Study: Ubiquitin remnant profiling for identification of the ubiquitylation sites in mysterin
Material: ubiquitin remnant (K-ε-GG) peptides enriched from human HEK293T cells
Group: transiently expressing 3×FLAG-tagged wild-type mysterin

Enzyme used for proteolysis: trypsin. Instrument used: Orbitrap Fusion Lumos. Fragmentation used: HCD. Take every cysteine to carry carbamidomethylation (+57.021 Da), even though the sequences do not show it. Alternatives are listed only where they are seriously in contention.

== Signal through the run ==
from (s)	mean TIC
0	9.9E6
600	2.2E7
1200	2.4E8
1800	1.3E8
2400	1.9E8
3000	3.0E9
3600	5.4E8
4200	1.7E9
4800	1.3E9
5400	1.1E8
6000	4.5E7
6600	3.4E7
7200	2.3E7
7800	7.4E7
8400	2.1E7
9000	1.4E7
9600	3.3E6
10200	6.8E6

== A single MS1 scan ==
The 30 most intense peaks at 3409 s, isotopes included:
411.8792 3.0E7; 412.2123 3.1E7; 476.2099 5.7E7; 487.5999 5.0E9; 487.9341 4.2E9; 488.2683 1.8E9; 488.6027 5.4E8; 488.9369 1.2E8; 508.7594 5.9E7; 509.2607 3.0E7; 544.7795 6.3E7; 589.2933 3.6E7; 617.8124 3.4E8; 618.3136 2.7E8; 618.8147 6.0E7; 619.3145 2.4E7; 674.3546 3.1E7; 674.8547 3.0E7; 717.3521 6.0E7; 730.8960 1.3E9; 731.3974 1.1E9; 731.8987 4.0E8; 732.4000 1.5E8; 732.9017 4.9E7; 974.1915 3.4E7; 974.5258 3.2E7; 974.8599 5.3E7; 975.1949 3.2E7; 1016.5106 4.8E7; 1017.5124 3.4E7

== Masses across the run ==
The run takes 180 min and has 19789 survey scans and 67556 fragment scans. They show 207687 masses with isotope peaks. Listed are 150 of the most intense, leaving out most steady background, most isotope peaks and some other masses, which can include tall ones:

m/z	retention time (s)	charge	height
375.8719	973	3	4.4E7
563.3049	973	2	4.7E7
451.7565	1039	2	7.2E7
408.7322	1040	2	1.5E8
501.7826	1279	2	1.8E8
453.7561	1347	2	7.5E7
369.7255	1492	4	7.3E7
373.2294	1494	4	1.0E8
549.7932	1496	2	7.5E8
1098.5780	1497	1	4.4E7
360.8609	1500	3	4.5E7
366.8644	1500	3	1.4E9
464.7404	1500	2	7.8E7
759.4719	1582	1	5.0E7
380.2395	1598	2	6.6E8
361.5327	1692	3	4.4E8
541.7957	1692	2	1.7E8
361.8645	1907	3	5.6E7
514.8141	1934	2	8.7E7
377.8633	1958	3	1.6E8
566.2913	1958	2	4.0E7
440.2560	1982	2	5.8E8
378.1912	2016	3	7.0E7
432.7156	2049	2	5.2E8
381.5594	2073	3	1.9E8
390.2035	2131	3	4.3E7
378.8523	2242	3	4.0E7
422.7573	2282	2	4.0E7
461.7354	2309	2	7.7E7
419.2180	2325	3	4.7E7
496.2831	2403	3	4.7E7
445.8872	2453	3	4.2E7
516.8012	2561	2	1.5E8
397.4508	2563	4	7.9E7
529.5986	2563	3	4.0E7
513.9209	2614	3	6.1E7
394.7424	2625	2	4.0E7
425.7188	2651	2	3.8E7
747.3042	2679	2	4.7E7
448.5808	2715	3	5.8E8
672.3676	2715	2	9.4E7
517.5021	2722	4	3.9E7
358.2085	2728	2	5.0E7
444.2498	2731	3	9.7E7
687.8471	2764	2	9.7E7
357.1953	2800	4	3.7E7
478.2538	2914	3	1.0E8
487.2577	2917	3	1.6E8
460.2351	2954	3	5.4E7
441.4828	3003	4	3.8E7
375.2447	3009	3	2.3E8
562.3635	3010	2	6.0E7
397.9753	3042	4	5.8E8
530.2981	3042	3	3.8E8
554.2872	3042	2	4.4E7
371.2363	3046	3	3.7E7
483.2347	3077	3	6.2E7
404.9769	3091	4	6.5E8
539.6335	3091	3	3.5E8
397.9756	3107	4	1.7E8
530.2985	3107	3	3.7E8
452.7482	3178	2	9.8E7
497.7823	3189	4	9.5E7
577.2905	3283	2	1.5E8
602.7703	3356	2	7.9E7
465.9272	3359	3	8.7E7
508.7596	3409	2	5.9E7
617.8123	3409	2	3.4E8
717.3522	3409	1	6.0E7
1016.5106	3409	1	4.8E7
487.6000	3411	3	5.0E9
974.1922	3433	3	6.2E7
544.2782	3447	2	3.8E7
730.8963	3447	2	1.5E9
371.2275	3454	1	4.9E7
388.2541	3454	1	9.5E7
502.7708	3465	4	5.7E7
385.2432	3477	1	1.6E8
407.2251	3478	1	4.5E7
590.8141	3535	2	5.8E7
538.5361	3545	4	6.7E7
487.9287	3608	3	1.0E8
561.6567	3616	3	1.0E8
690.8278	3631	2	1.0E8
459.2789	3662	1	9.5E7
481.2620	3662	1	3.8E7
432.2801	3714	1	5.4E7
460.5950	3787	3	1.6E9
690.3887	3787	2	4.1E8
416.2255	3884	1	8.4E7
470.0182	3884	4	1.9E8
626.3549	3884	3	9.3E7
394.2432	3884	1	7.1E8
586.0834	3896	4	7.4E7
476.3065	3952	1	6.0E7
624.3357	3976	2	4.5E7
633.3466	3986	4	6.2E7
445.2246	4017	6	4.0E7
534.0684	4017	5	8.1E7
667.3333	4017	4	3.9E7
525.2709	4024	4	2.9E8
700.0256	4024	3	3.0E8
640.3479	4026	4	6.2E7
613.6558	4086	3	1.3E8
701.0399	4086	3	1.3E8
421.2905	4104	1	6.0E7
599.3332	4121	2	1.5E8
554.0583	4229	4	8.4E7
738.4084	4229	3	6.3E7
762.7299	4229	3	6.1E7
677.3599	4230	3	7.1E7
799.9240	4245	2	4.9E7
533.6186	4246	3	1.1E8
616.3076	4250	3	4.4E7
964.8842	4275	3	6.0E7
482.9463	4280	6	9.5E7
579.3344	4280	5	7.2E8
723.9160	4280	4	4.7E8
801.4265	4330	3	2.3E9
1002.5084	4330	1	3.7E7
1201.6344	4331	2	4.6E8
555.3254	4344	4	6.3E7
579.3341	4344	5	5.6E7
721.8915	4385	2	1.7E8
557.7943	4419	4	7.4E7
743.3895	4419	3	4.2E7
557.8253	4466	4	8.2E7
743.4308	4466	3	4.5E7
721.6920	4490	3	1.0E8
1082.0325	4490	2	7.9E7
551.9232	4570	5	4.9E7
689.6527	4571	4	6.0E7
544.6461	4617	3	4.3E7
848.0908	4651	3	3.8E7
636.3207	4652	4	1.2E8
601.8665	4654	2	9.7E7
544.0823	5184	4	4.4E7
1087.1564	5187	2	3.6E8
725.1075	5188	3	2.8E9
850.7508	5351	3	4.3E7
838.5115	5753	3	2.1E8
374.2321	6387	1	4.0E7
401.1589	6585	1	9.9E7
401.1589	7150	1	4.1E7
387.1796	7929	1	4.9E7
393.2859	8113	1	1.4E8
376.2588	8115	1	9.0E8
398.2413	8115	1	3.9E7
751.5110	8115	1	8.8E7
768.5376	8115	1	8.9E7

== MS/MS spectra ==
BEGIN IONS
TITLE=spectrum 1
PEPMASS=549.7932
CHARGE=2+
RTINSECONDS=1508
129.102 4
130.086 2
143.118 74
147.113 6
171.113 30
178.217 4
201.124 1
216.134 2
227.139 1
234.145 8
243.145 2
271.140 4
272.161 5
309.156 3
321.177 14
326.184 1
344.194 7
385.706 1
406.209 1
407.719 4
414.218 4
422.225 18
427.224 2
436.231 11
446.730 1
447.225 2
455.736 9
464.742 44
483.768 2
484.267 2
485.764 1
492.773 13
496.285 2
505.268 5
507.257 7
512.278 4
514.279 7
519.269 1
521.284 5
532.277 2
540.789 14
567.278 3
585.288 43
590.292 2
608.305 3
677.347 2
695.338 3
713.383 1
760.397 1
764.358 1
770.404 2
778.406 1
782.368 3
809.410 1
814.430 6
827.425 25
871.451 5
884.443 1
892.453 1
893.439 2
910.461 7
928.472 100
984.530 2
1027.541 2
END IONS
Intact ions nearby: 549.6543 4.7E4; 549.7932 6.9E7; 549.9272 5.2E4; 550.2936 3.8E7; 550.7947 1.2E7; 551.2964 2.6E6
Top hit: AVTK[+114.0429]YTSSK, confident
Source protein: Histone H2B type 1-D (H2BC5, P58876) (or a close relative)
Fragment assignments: [(129.102, "y1-H2O"), (130.086, "y1-NH3"), (143.118, "a2"), (147.113, "y1"), (171.113, "b2"), (201.124, "VT internal"), (216.134, "y2-H2O"), (234.145, "y2"), (272.161, "b3"), (321.177, "y3"), (326.184, "TK[+114.0429]-H2O internal"), (344.194, "TK[+114.0429] internal"), (406.209, "K[+114.0429]Y internal"), (414.218, "y6 2+"), (422.225, "y4"), (455.736, "y7-H2O 2+"), (464.742, "y7 2+"), (496.285, "b4-H2O"), (505.268, "y8-H2O 2+"), (507.257, "TK[+114.0429]Y internal"), (514.279, "y8 2+"), (540.789, "parent-H2O 2+"), (567.278, "y5-H2O"), (585.288, "y5"), (608.305, "TK[+114.0429]YT internal"), (760.397, "b6-H2O"), (778.406, "b6"), (809.410, "y6-H2O"), (827.425, "y6"), (910.461, "y7-H2O"), (928.472, "y7"), (1027.541, "y8")]

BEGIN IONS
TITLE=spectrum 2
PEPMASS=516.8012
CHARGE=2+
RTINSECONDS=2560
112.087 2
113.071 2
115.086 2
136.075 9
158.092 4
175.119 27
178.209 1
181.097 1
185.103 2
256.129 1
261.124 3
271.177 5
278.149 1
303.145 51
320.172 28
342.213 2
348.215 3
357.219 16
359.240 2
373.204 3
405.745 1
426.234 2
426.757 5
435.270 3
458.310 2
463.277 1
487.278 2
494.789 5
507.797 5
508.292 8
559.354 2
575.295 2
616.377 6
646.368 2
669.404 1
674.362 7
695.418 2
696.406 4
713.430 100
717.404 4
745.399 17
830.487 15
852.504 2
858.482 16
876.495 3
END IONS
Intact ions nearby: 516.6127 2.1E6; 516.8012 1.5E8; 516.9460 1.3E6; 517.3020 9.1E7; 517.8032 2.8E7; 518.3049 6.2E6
Top hit: YRPGTVALR, confident
Source protein: Histone H3.2 (H3C15, Q71DI3) (or a close relative)
Fragment assignments: [(112.087, "immonium R-NH3"), (136.075, "immonium Y"), (158.092, "y1-NH3"), (175.119, "y1"), (256.129, "PGT internal"), (271.177, "y2-NH3"), (303.145, "b2-NH3"), (320.172, "b2"), (342.213, "y3-NH3"), (348.215, "y7-H2O 2+"), (357.219, "y7 2+"), (359.240, "y3"), (373.204, "b7 2+"), (426.234, "PGTVA internal"), (426.757, "y8-NH3 2+"), (435.270, "y8 2+"), (458.310, "y4"), (507.797, "parent-H2O 2+"), (508.292, "parent-NH3 2+"), (559.354, "y5"), (575.295, "b5"), (616.377, "y6"), (646.368, "a6"), (674.362, "b6"), (695.418, "y7-H2O"), (696.406, "y7-NH3"), (713.430, "y7"), (717.404, "a7"), (745.399, "b7"), (830.487, "a8"), (852.504, "y8-NH3"), (858.482, "b8")]

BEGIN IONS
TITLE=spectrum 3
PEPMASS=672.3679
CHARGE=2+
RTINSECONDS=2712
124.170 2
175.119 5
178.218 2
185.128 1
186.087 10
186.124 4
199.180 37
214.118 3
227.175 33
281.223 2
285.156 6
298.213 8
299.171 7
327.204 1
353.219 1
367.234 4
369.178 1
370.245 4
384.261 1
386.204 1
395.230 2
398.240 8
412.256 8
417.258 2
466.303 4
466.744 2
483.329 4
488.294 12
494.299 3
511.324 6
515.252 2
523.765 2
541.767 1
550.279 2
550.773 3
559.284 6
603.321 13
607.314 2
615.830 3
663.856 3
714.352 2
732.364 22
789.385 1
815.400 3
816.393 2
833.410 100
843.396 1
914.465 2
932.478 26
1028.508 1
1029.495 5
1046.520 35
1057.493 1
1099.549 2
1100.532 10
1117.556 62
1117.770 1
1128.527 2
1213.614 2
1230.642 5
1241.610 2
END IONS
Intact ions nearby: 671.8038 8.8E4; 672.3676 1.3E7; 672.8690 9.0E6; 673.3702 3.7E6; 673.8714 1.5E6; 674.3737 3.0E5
Top hit: ILANVTEDAK[+114.0429]R, confident
Source protein: E3 ubiquitin-protein ligase RNF213 (RNF213, Q63HN8)
Fragment assignments: [(175.119, "y1"), (185.128, "LA internal"), (186.087, "AN internal"), (186.124, "NV-CO internal"), (199.180, "a2"), (214.118, "NV internal"), (227.175, "b2"), (285.156, "ANV internal"), (298.213, "b3"), (299.171, "LAN internal"), (384.261, "a4"), (386.204, "ANVT internal"), (395.230, "b4-NH3"), (398.240, "LANV internal"), (412.256, "b4"), (417.258, "y2"), (466.744, "y7 2+"), (483.329, "a5"), (488.294, "y3"), (494.299, "b5-NH3"), (511.324, "b5"), (515.252, "y8-NH3 2+"), (523.765, "y8 2+"), (550.279, "y9-H2O 2+"), (550.773, "y9-NH3 2+"), (559.284, "y9 2+"), (603.321, "y4"), (607.314, "y10-NH3 2+"), (615.830, "y10 2+"), (663.856, "parent-NH3 2+"), (714.352, "y5-H2O"), (732.364, "y5"), (815.400, "y6-H2O"), (833.410, "y6"), (914.465, "y7-H2O"), (932.478, "y7"), (1028.508, "y8-H2O"), (1029.495, "y8-NH3"), (1046.520, "y8"), (1099.549, "y9-H2O"), (1100.532, "y9-NH3"), (1117.556, "y9"), (1213.614, "y10-NH3"), (1230.642, "y10")]

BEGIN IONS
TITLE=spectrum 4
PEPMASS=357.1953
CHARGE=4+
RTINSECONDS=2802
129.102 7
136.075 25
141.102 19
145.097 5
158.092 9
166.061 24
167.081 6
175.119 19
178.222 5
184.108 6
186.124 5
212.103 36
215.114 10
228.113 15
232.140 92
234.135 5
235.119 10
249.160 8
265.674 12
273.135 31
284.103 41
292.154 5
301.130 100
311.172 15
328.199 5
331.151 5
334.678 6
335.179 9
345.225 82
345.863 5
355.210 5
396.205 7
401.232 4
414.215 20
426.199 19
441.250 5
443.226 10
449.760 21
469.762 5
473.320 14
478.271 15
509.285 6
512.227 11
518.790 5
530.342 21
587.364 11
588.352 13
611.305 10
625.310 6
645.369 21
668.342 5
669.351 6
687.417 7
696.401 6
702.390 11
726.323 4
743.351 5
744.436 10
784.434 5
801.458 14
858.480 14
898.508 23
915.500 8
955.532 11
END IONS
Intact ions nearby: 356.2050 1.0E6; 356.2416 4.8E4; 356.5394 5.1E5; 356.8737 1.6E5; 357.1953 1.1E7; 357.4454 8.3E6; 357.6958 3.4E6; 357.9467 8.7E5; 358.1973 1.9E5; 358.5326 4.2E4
Top hit: IYHPNVDK[+114.0429]LGR, confident
Source protein: Ubiquitin-conjugating enzyme E2 N (UBE2N, P61088)
Fragment assignments: [(136.075, "immonium Y"), (158.092, "y1-NH3"), (175.119, "y1"), (215.114, "y2-NH3"), (232.140, "y2"), (249.160, "a2"), (311.172, "PNV internal"), (328.199, "y3-NH3"), (345.225, "y3"), (396.205, "b3-H2O"), (401.232, "y6 2+"), (414.215, "b3"), (426.199, "PNVD internal"), (512.227, "YHPN internal"), (587.364, "y4"), (625.310, "b5"), (702.390, "y5"), (784.434, "y6-NH3"), (801.458, "y6"), (915.500, "y7")]

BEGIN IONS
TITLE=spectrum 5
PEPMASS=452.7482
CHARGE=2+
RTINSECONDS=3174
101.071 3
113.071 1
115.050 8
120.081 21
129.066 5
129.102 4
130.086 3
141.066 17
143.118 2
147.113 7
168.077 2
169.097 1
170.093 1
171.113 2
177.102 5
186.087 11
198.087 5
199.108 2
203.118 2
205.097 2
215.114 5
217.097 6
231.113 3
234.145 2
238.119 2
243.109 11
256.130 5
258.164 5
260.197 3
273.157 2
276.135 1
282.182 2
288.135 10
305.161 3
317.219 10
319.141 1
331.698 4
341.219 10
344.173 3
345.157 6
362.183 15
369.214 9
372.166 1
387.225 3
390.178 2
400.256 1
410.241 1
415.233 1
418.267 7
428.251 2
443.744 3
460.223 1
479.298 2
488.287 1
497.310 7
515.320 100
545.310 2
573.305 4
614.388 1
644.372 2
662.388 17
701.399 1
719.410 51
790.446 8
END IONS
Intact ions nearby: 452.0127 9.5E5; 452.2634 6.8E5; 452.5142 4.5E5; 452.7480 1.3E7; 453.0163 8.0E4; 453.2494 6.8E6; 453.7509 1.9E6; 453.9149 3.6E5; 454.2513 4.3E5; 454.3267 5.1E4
Top hit: GGAGFPTGLK, confident
Source protein: NADH dehydrogenase [ubiquinone] flavoprotein 1, mitochondrial (NDUFV1, P49821)
Fragment assignments: [(101.071, "GA-CO internal"), (115.050, "b2"), (120.081, "immonium F"), (129.066, "GA internal"), (129.102, "y1-H2O"), (130.086, "y1-NH3"), (143.118, "GL-CO internal"), (147.113, "y1"), (168.077, "b3-H2O"), (171.113, "GL internal"), (177.102, "GF-CO internal"), (186.087, "b3"), (199.108, "PT internal"), (205.097, "GF internal"), (215.114, "a4"), (238.119, "PTG-H2O internal"), (243.109, "b4"), (256.130, "PTG internal"), (258.164, "y5 2+"), (260.197, "y2"), (276.135, "AGF internal"), (317.219, "y3"), (331.698, "y6 2+"), (362.183, "a5"), (369.214, "PTGL internal"), (372.166, "b5-H2O"), (390.178, "b5"), (400.256, "y4-H2O"), (415.233, "y9-H2O 2+"), (418.267, "y4"), (443.744, "parent-H2O 2+"), (497.310, "y5-H2O"), (515.320, "y5"), (644.372, "y6-H2O"), (662.388, "y6"), (701.399, "y7-H2O"), (719.410, "y7"), (790.446, "y8")]

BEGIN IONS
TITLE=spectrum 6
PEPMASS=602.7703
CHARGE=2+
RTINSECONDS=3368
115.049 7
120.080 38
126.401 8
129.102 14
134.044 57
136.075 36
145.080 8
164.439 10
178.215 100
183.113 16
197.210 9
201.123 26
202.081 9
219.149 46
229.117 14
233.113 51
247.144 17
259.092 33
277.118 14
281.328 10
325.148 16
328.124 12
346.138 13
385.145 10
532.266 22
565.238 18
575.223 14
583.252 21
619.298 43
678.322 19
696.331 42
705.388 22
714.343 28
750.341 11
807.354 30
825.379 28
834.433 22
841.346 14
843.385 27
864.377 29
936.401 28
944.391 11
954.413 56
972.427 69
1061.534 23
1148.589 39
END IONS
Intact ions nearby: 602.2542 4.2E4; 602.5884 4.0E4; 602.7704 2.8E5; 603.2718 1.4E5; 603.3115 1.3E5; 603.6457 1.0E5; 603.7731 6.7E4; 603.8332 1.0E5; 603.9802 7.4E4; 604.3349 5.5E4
Top hit: GGSGSGPTIEEVD, confident
Source protein: Heat shock 70 kDa protein 1A (HSPA1A, P0DMV8)
Fragment assignments: [(115.049, "b2"), (134.044, "y1"), (202.081, "b3"), (233.113, "y2"), (328.124, "b5-H2O"), (346.138, "b5"), (385.145, "b6-H2O"), (583.252, "b8-H2O"), (696.331, "b9-H2O"), (714.343, "b9"), (825.379, "b10-H2O"), (843.385, "b10"), (954.413, "b11-H2O"), (972.427, "b11")]

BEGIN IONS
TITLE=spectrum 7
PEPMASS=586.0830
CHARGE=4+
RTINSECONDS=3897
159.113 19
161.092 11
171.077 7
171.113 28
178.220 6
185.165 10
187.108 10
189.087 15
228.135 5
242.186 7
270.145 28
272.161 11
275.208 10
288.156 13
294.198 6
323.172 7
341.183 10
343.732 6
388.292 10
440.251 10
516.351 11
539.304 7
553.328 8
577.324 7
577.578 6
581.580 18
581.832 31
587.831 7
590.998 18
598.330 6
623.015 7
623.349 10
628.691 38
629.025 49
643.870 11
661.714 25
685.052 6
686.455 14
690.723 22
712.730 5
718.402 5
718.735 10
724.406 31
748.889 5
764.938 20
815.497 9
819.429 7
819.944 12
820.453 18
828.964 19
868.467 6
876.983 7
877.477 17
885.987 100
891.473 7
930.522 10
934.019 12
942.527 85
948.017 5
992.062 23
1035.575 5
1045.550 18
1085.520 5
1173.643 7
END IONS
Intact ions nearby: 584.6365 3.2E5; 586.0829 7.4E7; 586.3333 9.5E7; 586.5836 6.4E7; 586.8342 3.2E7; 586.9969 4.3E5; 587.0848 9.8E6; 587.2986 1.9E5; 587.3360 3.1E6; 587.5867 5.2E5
Top hit: GLTSVINQK[+114.0429]LKDDEVAQLKK, confident
Source protein: L-lactate dehydrogenase B chain (LDHB, P07195)
Fragment assignments: [(159.113, "SV-CO internal"), (161.092, "TS-CO internal"), (171.077, "TS-H2O internal"), (171.113, "b2"), (187.108, "SV internal"), (189.087, "TS internal"), (228.135, "IN internal"), (242.186, "LK internal"), (270.145, "TSV-H2O internal"), (272.161, "b3"), (275.208, "y2"), (288.156, "TSV internal"), (294.198, "y5 2+"), (341.183, "b4-H2O"), (343.732, "y6 2+"), (388.292, "y3"), (440.251, "b5-H2O"), (516.351, "y4"), (553.328, "b6-H2O"), (581.580, "parent-H2O 4+"), (581.832, "parent-NH3 4+"), (590.998, "y14 3+"), (598.330, "INQK[+114.0429] internal"), (628.691, "y15 3+"), (629.025, "y15 3+ iso1"), (643.870, "y11 2+"), (661.714, "y16 3+"), (686.455, "y6"), (690.723, "y17 3+"), (724.406, "y18 3+"), (764.938, "y12 2+"), (815.497, "y7"), (819.429, "b14-H2O 2+"), (820.453, "y13-NH3 2+"), (828.964, "y13 2+"), (876.983, "y14-H2O 2+"), (877.477, "y14-NH3 2+"), (885.987, "y14 2+"), (930.522, "y8"), (934.019, "y15-NH3 2+"), (942.527, "y15 2+"), (992.062, "y16 2+"), (1035.575, "y17 2+"), (1045.550, "y9"), (1173.643, "y10")]

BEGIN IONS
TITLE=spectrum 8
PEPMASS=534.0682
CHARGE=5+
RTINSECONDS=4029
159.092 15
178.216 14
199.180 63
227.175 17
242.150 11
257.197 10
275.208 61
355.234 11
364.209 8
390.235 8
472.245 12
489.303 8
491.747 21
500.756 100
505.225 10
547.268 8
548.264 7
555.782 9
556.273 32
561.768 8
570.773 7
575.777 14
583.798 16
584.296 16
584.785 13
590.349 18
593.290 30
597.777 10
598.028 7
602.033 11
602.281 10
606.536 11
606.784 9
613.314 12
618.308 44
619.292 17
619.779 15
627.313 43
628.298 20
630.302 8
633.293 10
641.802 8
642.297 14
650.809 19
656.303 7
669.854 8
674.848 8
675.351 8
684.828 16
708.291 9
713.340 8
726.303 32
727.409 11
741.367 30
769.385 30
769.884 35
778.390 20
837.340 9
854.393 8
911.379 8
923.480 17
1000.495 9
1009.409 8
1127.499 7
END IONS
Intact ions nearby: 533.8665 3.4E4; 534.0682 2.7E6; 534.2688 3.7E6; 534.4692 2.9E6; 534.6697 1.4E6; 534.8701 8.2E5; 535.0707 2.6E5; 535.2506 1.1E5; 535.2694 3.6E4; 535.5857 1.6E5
Top hit: LIQFHFHWGSLDGQGSEHTVDKK, confident
Source protein: Carbonic anhydrase 2 (CA2, P00918)
Fragment assignments: [(159.092, "immonium W"), (199.180, "a2"), (227.175, "b2"), (242.150, "IQ internal"), (257.197, "y2-H2O"), (275.208, "y2"), (355.234, "b3"), (364.209, "y6 2+"), (390.235, "y3"), (472.245, "y8 2+"), (489.303, "y4"), (491.747, "y9-H2O 2+"), (500.756, "y9 2+"), (555.782, "y10-H2O 2+"), (556.273, "b14 3+"), (583.798, "b9 2+"), (584.296, "y11-H2O 2+"), (584.785, "y11-NH3 2+"), (590.349, "y5"), (618.308, "b10-H2O 2+"), (627.313, "b10 2+"), (641.802, "y12-H2O 2+"), (642.297, "y12-NH3 2+"), (650.809, "y12 2+"), (674.848, "b11-H2O 2+"), (675.351, "b11-H2O 2+ iso1"), (727.409, "y6"), (741.367, "b12 2+"), (769.884, "b13 2+"), (923.480, "b7")]

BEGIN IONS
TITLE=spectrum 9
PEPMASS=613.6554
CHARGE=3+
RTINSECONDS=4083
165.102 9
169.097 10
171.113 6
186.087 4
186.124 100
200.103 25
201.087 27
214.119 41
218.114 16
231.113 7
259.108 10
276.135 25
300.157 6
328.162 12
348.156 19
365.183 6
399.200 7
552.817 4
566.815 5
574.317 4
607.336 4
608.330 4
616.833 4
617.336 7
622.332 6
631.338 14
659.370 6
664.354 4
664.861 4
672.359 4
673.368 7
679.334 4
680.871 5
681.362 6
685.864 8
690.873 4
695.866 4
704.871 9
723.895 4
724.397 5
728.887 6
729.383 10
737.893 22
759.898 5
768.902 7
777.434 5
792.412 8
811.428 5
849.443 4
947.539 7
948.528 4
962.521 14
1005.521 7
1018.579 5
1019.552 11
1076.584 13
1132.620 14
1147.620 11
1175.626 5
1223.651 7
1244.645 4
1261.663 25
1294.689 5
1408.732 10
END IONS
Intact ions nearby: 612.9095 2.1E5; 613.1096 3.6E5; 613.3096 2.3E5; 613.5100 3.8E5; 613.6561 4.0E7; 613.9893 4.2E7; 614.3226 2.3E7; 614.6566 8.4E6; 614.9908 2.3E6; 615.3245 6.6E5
Top hit: NVNAGGHK[+114.0429]LGLGLEFQA, confident
Source protein: Non-selective voltage-gated ion channel VDAC1 (VDAC1, P21796)
Fragment assignments: [(171.113, "LG internal"), (186.087, "NA internal"), (186.124, "a2"), (200.103, "y2-H2O"), (201.087, "y2-NH3"), (214.119, "b2"), (218.114, "y2"), (276.135, "FQ internal"), (300.157, "GLE internal"), (328.162, "b3"), (348.156, "y3-NH3"), (365.183, "y3"), (399.200, "b4"), (616.833, "b12 2+"), (664.861, "b13-NH3 2+"), (673.368, "b13 2+"), (728.887, "b14-H2O 2+"), (729.383, "b14-NH3 2+"), (737.893, "b14 2+"), (811.428, "b15 2+"), (1005.521, "b9"), (1175.626, "b11")]

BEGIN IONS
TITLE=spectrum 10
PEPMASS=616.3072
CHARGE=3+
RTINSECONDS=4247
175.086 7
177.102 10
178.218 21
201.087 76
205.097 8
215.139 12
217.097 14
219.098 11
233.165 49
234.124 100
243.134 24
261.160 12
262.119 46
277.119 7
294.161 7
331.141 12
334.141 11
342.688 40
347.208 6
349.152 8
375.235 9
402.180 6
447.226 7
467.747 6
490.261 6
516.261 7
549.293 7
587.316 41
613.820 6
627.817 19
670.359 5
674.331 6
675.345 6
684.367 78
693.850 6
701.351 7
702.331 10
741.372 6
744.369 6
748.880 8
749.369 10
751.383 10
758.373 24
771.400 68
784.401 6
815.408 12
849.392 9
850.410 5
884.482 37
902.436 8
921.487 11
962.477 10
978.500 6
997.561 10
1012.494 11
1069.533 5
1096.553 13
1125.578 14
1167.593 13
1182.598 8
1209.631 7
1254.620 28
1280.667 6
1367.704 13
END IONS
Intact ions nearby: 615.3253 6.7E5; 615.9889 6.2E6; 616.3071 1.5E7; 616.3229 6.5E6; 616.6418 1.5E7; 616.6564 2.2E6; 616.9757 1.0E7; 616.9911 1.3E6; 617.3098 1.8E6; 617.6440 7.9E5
Top hit: NFSAGGHK[+114.0429]VGLGFELEA, confident
Source protein: Non-selective voltage-gated ion channel VDAC3 (VDAC3, Q9Y277)
Fragment assignments: [(201.087, "y2-H2O"), (219.098, "y2"), (234.124, "a2"), (262.119, "b2"), (331.141, "b3-H2O"), (334.141, "GFE internal"), (349.152, "b3"), (402.180, "b4-H2O"), (447.226, "LGFE internal"), (693.850, "b13 2+"), (741.372, "y14-NH3 2+"), (749.369, "b14-H2O 2+"), (758.373, "b14 2+"), (784.401, "y15-H2O 2+"), (1012.494, "b9"), (1069.533, "b10"), (1182.598, "b11")]

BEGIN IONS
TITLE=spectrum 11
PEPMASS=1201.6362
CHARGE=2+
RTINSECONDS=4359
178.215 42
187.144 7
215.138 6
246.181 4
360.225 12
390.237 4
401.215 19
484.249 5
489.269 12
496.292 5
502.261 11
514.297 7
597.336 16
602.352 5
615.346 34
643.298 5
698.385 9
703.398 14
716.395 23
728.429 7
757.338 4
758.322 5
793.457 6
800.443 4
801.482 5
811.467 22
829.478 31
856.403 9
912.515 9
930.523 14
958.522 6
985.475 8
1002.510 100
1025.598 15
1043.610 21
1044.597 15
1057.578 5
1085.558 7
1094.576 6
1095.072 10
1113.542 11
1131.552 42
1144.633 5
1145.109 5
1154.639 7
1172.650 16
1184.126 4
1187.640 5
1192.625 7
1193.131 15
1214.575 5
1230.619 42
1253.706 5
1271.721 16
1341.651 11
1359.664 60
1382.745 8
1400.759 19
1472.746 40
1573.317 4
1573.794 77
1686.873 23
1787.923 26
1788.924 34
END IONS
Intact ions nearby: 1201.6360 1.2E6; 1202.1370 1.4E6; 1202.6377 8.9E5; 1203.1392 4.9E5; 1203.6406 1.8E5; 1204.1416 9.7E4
Top hit: TLTGK[+114.0429]TITLEVEPSDTIENVK, confident
Source protein: Ubiquitin-ribosomal protein eS31 fusion protein (RPS27A, P62979) (or a close relative)
Fragment assignments: [(187.144, "a2"), (215.138, "b2"), (246.181, "y2"), (360.225, "y3"), (401.215, "TGK[+114.0429] internal"), (489.269, "y4"), (502.261, "TGK[+114.0429]T internal"), (514.297, "LTGK[+114.0429] internal"), (597.336, "b5-H2O"), (602.352, "y5"), (615.346, "b5"), (698.385, "b6-H2O"), (703.398, "y6"), (716.395, "b6"), (801.482, "a7"), (811.467, "b7-H2O"), (829.478, "b7"), (912.515, "b8-H2O"), (930.523, "b8"), (985.475, "y9-NH3"), (1002.510, "y9"), (1025.598, "b9-H2O"), (1043.610, "b9"), (1085.558, "y19-H2O 2+"), (1094.576, "y19 2+"), (1095.072, "y19 2+ iso1"), (1113.542, "y10-H2O"), (1131.552, "y10"), (1154.639, "b10-H2O"), (1172.650, "b10"), (1192.625, "parent-H2O 2+"), (1193.131, "parent-NH3 2+"), (1230.619, "y11"), (1253.706, "b11-H2O"), (1271.721, "b11"), (1341.651, "y12-H2O"), (1359.664, "y12"), (1382.745, "b12-H2O"), (1400.759, "b12"), (1472.746, "y13"), (1573.794, "y14"), (1686.873, "y15"), (1787.923, "y16"), (1788.924, "y16 iso1")]

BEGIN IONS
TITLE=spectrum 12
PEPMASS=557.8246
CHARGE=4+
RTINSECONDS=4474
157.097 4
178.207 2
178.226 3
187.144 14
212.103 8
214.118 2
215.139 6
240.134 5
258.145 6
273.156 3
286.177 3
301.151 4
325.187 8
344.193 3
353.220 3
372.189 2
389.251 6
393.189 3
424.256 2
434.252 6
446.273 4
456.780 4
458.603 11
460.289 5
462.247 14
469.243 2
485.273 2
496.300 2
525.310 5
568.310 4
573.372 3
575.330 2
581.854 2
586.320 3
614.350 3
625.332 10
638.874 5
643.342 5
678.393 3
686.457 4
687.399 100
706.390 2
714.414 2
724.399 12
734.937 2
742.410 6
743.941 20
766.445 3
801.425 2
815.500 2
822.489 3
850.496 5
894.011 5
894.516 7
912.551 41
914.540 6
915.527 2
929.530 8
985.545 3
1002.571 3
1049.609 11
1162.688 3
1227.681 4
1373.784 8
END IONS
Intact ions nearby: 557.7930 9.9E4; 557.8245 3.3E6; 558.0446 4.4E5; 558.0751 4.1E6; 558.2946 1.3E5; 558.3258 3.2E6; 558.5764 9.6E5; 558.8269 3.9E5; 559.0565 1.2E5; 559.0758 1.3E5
Top hit: GVTIASGGVLPNIHPELLAK[+114.0429]K, confident
Source protein: Core histone macro-H2A.1 (MACROH2A1, O75367)
Fragment assignments: [(157.097, "b2"), (187.144, "TI-CO internal"), (212.103, "PN internal"), (214.118, "GGV internal"), (215.139, "TI internal"), (240.134, "b3-H2O"), (258.145, "b3"), (286.177, "TIA internal"), (301.151, "SGGV internal"), (325.187, "LPN internal"), (353.220, "b4-H2O"), (389.251, "y2"), (424.256, "b5-H2O"), (456.780, "y7 2+"), (458.603, "y11 3+"), (460.289, "y3"), (462.247, "PNIH internal"), (496.300, "y12 3+"), (525.310, "y8 2+"), (568.310, "b7-H2O"), (573.372, "y4"), (581.854, "y9 2+"), (586.320, "b7"), (625.332, "b8-H2O"), (638.874, "y10 2+"), (643.342, "b8"), (678.393, "y11-H2O 2+"), (686.457, "y5"), (687.399, "y11 2+"), (714.414, "a9"), (724.399, "b9-H2O"), (734.937, "y12-H2O 2+"), (742.410, "b9"), (743.941, "y12 2+"), (766.445, "PELLAK[+114.0429] internal"), (815.500, "y6"), (850.496, "y15 2+"), (894.011, "y16 2+"), (894.516, "y16 2+ iso1"), (912.551, "y7"), (929.530, "y17 2+"), (1049.609, "y8"), (1162.688, "y9"), (1373.784, "y11")]

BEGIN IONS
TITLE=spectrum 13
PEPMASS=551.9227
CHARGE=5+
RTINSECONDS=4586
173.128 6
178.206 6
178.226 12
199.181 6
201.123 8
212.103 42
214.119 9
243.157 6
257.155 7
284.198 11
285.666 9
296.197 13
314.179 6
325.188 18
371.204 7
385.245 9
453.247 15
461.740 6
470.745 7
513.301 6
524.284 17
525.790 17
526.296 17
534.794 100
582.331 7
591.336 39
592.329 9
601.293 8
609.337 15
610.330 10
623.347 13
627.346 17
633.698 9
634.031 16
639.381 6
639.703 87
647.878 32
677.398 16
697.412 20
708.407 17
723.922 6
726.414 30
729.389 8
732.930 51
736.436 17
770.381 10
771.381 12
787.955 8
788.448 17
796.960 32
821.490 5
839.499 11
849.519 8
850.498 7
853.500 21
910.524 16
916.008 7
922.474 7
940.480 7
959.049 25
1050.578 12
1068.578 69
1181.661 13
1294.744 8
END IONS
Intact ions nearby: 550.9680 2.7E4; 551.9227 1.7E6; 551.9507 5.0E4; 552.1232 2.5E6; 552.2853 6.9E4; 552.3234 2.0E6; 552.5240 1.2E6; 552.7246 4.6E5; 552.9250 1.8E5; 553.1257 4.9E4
Top hit: VTIAQGGVLPNIQAVLLPK[+114.0429]KTESHK, probable
Source protein: Histone H2A type 2-B (H2AC21, Q8IUE6) (or a close relative)
Fragment assignments: [(173.128, "a2"), (201.123, "b2"), (212.103, "PN internal"), (214.119, "GGV internal"), (284.198, "AVL internal"), (296.197, "b3-H2O"), (325.188, "LPN internal"), (371.204, "y3"), (385.245, "b4"), (453.247, "PNIQ internal"), (513.301, "b5"), (524.284, "PNIQA internal"), (525.790, "y8-H2O 2+"), (526.296, "y8-H2O 2+ iso1"), (534.794, "y8 2+"), (582.331, "y9-H2O 2+"), (591.336, "y9 2+"), (601.293, "y5"), (609.337, "b7-H2O"), (627.346, "b7"), (639.703, "y16 3+"), (647.878, "y10 2+"), (677.398, "y17 3+"), (697.412, "y11 2+"), (708.407, "b8-H2O"), (723.922, "y12-H2O 2+"), (726.414, "b8"), (729.389, "y6"), (732.930, "y12 2+"), (787.955, "y13-H2O 2+"), (788.448, "y13-NH3 2+"), (796.960, "y13 2+"), (821.490, "b9-H2O"), (839.499, "b9"), (853.500, "y14 2+"), (910.524, "y15 2+"), (959.049, "y16 2+"), (1068.578, "y8"), (1181.661, "y9"), (1294.744, "y10")]

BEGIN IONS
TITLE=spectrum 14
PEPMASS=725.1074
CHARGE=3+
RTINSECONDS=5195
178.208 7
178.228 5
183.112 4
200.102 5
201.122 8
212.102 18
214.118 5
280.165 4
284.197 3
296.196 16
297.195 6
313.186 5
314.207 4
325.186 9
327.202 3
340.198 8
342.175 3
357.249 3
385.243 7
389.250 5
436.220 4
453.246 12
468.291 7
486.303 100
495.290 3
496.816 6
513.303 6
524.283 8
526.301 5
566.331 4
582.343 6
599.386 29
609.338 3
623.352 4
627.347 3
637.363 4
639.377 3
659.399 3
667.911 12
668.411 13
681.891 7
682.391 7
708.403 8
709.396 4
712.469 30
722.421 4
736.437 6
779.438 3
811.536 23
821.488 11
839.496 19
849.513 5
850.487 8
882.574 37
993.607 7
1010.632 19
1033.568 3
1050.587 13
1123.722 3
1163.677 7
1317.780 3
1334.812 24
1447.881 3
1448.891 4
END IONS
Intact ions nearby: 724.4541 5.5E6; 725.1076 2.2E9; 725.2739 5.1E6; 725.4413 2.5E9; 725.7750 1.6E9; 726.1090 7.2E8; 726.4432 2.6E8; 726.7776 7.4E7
Relative to scan 13, this peptide measures about 582.28 Da lighter. The peaks in common include scan 13's b2, b4, b5, b7 and b9. Shifted by that mass, divided by the ion's charge: scan 13's y8 to 486.303 (y3 here), y9 to 599.386 (y4 here), y10 to 712.469 (y5 here), y16 2+ to 667.911 (y11 2+ here).
Top hit: VTIAQGGVLPNIQAVLLPK[+114.0429]K, confident
Source protein: Histone H2AX (H2AX, P16104) (or a close relative)
Fragment assignments: [(183.112, "b2-H2O"), (200.102, "AQ internal"), (201.122, "b2"), (212.102, "PN internal"), (214.118, "GGV internal"), (284.197, "AVL internal"), (296.196, "b3-H2O"), (313.186, "IAQ internal"), (314.207, "b3"), (325.186, "LPN internal"), (327.202, "GGVL internal"), (340.198, "PK[+114.0429] internal"), (342.175, "QGGV internal"), (357.249, "a4"), (385.243, "b4"), (389.250, "y2"), (453.246, "PNIQ internal"), (468.291, "y3-H2O"), (486.303, "y3"), (495.290, "b5-H2O"), (513.303, "b5"), (524.283, "PNIQA internal"), (599.386, "y4"), (609.338, "b7-H2O"), (623.352, "PNIQAV internal"), (627.347, "b7"), (659.399, "y11-NH3 2+"), (667.911, "y11 2+"), (668.411, "y11 2+ iso1"), (708.403, "b8-H2O"), (712.469, "y5"), (811.536, "y6"), (821.488, "b9-H2O"), (839.496, "b9"), (882.574, "y7"), (993.607, "y8-NH3"), (1010.632, "y8"), (1033.568, "b11-NH3"), (1050.587, "b11"), (1123.722, "y9"), (1163.677, "b12"), (1317.780, "y11-NH3"), (1334.812, "y11"), (1447.881, "y12"), (1448.891, "y12 iso1")]

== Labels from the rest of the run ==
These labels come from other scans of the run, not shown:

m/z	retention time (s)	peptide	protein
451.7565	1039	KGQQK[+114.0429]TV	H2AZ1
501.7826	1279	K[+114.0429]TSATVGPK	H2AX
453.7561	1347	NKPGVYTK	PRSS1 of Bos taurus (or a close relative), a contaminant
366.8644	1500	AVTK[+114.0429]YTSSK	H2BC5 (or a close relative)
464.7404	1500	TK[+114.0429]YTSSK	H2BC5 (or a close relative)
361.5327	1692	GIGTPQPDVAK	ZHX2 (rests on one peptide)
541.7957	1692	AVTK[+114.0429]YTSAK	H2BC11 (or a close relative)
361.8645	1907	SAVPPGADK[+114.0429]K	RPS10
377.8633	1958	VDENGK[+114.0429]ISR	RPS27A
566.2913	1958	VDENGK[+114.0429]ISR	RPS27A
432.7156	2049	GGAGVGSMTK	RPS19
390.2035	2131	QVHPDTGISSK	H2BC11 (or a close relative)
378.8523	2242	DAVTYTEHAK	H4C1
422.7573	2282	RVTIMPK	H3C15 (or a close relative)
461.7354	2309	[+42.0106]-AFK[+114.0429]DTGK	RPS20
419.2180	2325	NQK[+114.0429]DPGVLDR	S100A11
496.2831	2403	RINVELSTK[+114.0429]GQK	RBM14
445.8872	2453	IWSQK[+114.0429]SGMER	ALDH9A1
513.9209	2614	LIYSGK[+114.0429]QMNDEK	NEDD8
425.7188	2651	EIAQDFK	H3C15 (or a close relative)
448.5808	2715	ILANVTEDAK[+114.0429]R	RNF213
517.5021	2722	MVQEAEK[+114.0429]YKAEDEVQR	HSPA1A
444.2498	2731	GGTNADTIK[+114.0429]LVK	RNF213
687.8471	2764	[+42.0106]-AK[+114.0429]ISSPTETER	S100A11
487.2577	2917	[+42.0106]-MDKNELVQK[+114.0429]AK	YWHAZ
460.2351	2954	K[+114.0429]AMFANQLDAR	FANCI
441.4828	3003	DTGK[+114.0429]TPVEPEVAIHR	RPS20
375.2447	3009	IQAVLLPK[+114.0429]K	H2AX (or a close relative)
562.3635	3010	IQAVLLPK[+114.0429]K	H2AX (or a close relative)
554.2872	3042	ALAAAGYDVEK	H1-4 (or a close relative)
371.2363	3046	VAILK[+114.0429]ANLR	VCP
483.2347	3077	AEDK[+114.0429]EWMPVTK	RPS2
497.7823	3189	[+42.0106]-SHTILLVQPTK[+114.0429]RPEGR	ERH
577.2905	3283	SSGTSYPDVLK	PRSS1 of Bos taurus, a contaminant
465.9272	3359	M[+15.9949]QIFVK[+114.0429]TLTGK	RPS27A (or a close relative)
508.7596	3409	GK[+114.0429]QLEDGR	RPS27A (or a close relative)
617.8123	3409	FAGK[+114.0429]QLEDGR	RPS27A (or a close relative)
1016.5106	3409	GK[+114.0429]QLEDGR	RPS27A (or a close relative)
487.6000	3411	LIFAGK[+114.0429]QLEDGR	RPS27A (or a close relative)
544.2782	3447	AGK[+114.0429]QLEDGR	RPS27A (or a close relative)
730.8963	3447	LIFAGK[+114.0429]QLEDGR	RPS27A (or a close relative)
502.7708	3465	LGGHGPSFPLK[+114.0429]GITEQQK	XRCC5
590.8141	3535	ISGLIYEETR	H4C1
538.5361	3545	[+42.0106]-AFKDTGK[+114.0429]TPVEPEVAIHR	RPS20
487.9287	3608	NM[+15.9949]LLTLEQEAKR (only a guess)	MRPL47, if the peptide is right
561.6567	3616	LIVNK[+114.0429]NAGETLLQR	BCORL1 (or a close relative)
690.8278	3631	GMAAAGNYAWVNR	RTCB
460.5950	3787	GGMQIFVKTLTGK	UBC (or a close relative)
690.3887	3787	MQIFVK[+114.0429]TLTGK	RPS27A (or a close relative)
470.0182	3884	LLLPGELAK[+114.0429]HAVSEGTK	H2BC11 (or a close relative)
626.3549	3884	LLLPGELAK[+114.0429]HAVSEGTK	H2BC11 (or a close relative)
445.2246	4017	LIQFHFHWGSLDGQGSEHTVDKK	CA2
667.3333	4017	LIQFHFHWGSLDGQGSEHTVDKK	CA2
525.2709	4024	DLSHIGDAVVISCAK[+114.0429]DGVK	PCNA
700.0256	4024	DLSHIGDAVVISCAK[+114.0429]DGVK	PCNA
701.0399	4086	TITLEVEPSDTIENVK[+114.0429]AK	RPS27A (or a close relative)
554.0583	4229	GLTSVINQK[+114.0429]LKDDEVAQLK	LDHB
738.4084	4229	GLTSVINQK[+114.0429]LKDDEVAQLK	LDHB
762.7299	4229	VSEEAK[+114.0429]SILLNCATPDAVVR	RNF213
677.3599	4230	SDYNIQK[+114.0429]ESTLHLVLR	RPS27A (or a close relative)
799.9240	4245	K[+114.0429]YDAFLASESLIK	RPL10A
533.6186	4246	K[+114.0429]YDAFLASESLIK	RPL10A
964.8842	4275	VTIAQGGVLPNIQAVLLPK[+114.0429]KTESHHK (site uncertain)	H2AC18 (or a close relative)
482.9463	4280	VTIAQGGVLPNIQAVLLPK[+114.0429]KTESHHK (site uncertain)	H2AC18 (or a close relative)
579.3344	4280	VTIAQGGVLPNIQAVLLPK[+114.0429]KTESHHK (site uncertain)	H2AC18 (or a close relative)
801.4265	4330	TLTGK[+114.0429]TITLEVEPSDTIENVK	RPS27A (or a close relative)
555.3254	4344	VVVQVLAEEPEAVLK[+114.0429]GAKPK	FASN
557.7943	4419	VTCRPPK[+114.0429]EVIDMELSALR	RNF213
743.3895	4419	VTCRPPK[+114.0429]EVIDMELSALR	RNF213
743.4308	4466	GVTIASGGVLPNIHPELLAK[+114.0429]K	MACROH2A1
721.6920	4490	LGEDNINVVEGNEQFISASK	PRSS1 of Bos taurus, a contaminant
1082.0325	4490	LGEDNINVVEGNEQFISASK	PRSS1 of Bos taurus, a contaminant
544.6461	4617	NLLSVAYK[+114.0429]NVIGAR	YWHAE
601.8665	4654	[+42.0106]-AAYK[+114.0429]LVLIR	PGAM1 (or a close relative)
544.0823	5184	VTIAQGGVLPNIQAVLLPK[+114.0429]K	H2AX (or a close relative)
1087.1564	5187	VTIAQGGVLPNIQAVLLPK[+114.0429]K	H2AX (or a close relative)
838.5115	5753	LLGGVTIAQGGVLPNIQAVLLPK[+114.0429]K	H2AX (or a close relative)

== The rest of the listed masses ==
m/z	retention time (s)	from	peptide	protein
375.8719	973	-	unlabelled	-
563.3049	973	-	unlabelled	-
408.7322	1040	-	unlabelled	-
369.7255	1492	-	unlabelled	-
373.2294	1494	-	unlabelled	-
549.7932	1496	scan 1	AVTK[+114.0429]YTSSK	H2BC5 (or a close relative)
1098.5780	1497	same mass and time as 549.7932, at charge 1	AVTK[+114.0429]YTSSK	H2BC5 (or a close relative)
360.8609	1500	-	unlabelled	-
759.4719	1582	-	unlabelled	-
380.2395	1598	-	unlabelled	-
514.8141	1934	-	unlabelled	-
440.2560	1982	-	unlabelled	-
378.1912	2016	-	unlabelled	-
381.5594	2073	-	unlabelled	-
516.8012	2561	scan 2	YRPGTVALR	H3C15 (or a close relative)
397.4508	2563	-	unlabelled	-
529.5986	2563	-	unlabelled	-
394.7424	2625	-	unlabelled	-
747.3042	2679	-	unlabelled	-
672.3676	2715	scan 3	ILANVTEDAK[+114.0429]R	RNF213
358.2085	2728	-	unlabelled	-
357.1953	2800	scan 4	IYHPNVDK[+114.0429]LGR	UBE2N
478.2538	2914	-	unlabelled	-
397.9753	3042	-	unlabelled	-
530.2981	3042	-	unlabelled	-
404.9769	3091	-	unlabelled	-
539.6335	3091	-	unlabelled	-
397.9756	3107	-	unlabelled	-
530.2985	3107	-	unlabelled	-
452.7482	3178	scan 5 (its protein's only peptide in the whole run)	GGAGFPTGLK	NDUFV1 (rests on one peptide)
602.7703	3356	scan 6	GGSGSGPTIEEVD	HSPA1A
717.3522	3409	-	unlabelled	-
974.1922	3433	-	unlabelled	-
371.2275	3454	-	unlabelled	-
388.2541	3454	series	likely a PEG-type polymer or detergent, one of a series with steps of C2H4O	-
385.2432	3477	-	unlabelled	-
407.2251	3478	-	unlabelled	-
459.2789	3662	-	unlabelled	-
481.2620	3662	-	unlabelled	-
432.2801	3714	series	likely a PEG-type polymer or detergent, one of a series with steps of C2H4O	-
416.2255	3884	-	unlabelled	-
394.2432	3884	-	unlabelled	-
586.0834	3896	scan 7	GLTSVINQK[+114.0429]LKDDEVAQLKK	LDHB
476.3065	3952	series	likely a PEG-type polymer or detergent, one of a series with steps of C2H4O	-
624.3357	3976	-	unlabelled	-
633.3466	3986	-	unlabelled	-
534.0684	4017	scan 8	LIQFHFHWGSLDGQGSEHTVDKK	CA2
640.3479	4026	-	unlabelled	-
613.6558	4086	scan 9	NVNAGGHK[+114.0429]LGLGLEFQA	VDAC1
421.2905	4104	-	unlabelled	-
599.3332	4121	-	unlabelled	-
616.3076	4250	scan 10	NFSAGGHK[+114.0429]VGLGFELEA	VDAC3
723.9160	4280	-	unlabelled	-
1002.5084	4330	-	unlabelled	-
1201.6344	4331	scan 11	TLTGK[+114.0429]TITLEVEPSDTIENVK	RPS27A (or a close relative)
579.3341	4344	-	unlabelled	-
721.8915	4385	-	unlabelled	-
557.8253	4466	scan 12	GVTIASGGVLPNIHPELLAK[+114.0429]K	MACROH2A1
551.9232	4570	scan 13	VTIAQGGVLPNIQAVLLPK[+114.0429]KTESHK	H2AC21 (or a close relative)
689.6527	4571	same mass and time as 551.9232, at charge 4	VTIAQGGVLPNIQAVLLPK[+114.0429]KTESHK	H2AC21 (or a close relative)
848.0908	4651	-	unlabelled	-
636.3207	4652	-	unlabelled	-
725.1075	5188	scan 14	VTIAQGGVLPNIQAVLLPK[+114.0429]K	H2AX (or a close relative)
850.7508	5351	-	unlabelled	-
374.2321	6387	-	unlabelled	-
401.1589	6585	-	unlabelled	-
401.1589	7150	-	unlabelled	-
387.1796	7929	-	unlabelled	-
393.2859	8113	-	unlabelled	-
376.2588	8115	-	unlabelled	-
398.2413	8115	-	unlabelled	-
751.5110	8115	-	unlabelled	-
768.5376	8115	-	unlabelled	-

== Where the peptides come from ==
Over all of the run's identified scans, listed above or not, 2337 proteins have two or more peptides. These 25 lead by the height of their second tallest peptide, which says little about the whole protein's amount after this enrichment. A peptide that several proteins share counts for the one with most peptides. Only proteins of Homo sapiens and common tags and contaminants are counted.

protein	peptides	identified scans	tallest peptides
Ubiquitin-ribosomal protein eS31 fusion protein (RPS27A, P62979)	55	652	5.0E9 2.3E9 1.9E9
Histone H2AX (H2AX, P16104)	32	172	2.8E9 2.1E8 1.8E8
Histone H2B type 1-J (H2BC11, P06899) (or a close relative)	19	84	1.9E8 1.7E8 9.3E7
Serine protease 1 (PRSS1, P00760, Bos taurus), a common contaminant	20	60	1.5E8 1.0E8 9.0E7
E3 ubiquitin-protein ligase RNF213 (RNF213, Q63HN8)	298	819	5.8E8 9.7E7 7.4E7
Heat shock 70 kDa protein 1A (HSPA1A, P0DMV8)	59	132	9.8E7 7.9E7 3.9E7
Histone H2B type 1-D (H2BC5, P58876)	5	25	1.4E9 7.8E7 3.0E6
L-lactate dehydrogenase B chain (LDHB, P07195)	22	33	8.4E7 7.4E7 5.2E6
Small ribosomal subunit protein uS10 (RPS20, P60866)	7	17	7.7E7 6.7E7 3.8E7
Histone H4 (H4C1, P62805)	20	59	1.1E8 5.8E7 4.0E7
Protein S100-A11 (S100A11, P31949)	8	20	9.7E7 4.7E7 1.0E7
Histone H1.4 (H1-4, P10412)	32	65	8.2E7 4.4E7 2.5E7
Histone H3.2 (H3C15, Q71DI3)	21	43	1.5E8 4.0E7 3.8E7
14-3-3 protein zeta/delta (YWHAZ, P63104)	22	45	1.6E8 3.2E7 8.8E6
Actin, cytoplasmic 2 (ACTG1, P63261)	37	128	3.5E7 3.1E7 2.1E7
SERPINE1 mRNA-binding protein 1 (SERBP1, Q8NC51)	25	45	3.3E7 2.9E7 3.2E6
Ubiquitin-conjugating enzyme E2 N (UBE2N, P61088)	9	24	3.7E7 2.8E7 5.5E6
Tubulin alpha-1A chain (TUBA1A, Q71U36) (or a close relative)	41	133	2.8E7 2.4E7 1.9E7
14-3-3 protein epsilon (YWHAE, P62258)	33	61	4.3E7 2.2E7 4.7E6
Non-selective voltage-gated ion channel VDAC1 (VDAC1, P21796)	20	43	1.3E8 2.1E7 3.2E6
Small ubiquitin-related modifier 2 (SUMO2, P61956)	12	30	3.5E7 2.1E7 1.9E7
Secretory carrier-associated membrane protein 3 (SCAMP3, O14828)	9	17	2.8E7 2.1E7 3.9E6
Transitional endoplasmic reticulum ATPase (VCP, P55072)	52	101	3.7E7 1.9E7 1.7E7
Small ribosomal subunit protein eS10 (RPS10, P46783)	11	43	5.6E7 1.9E7 1.0E7
Ubiquitin-like protein NEDD8 (NEDD8, Q15843)	12	42	6.1E7 1.9E7 5.0E6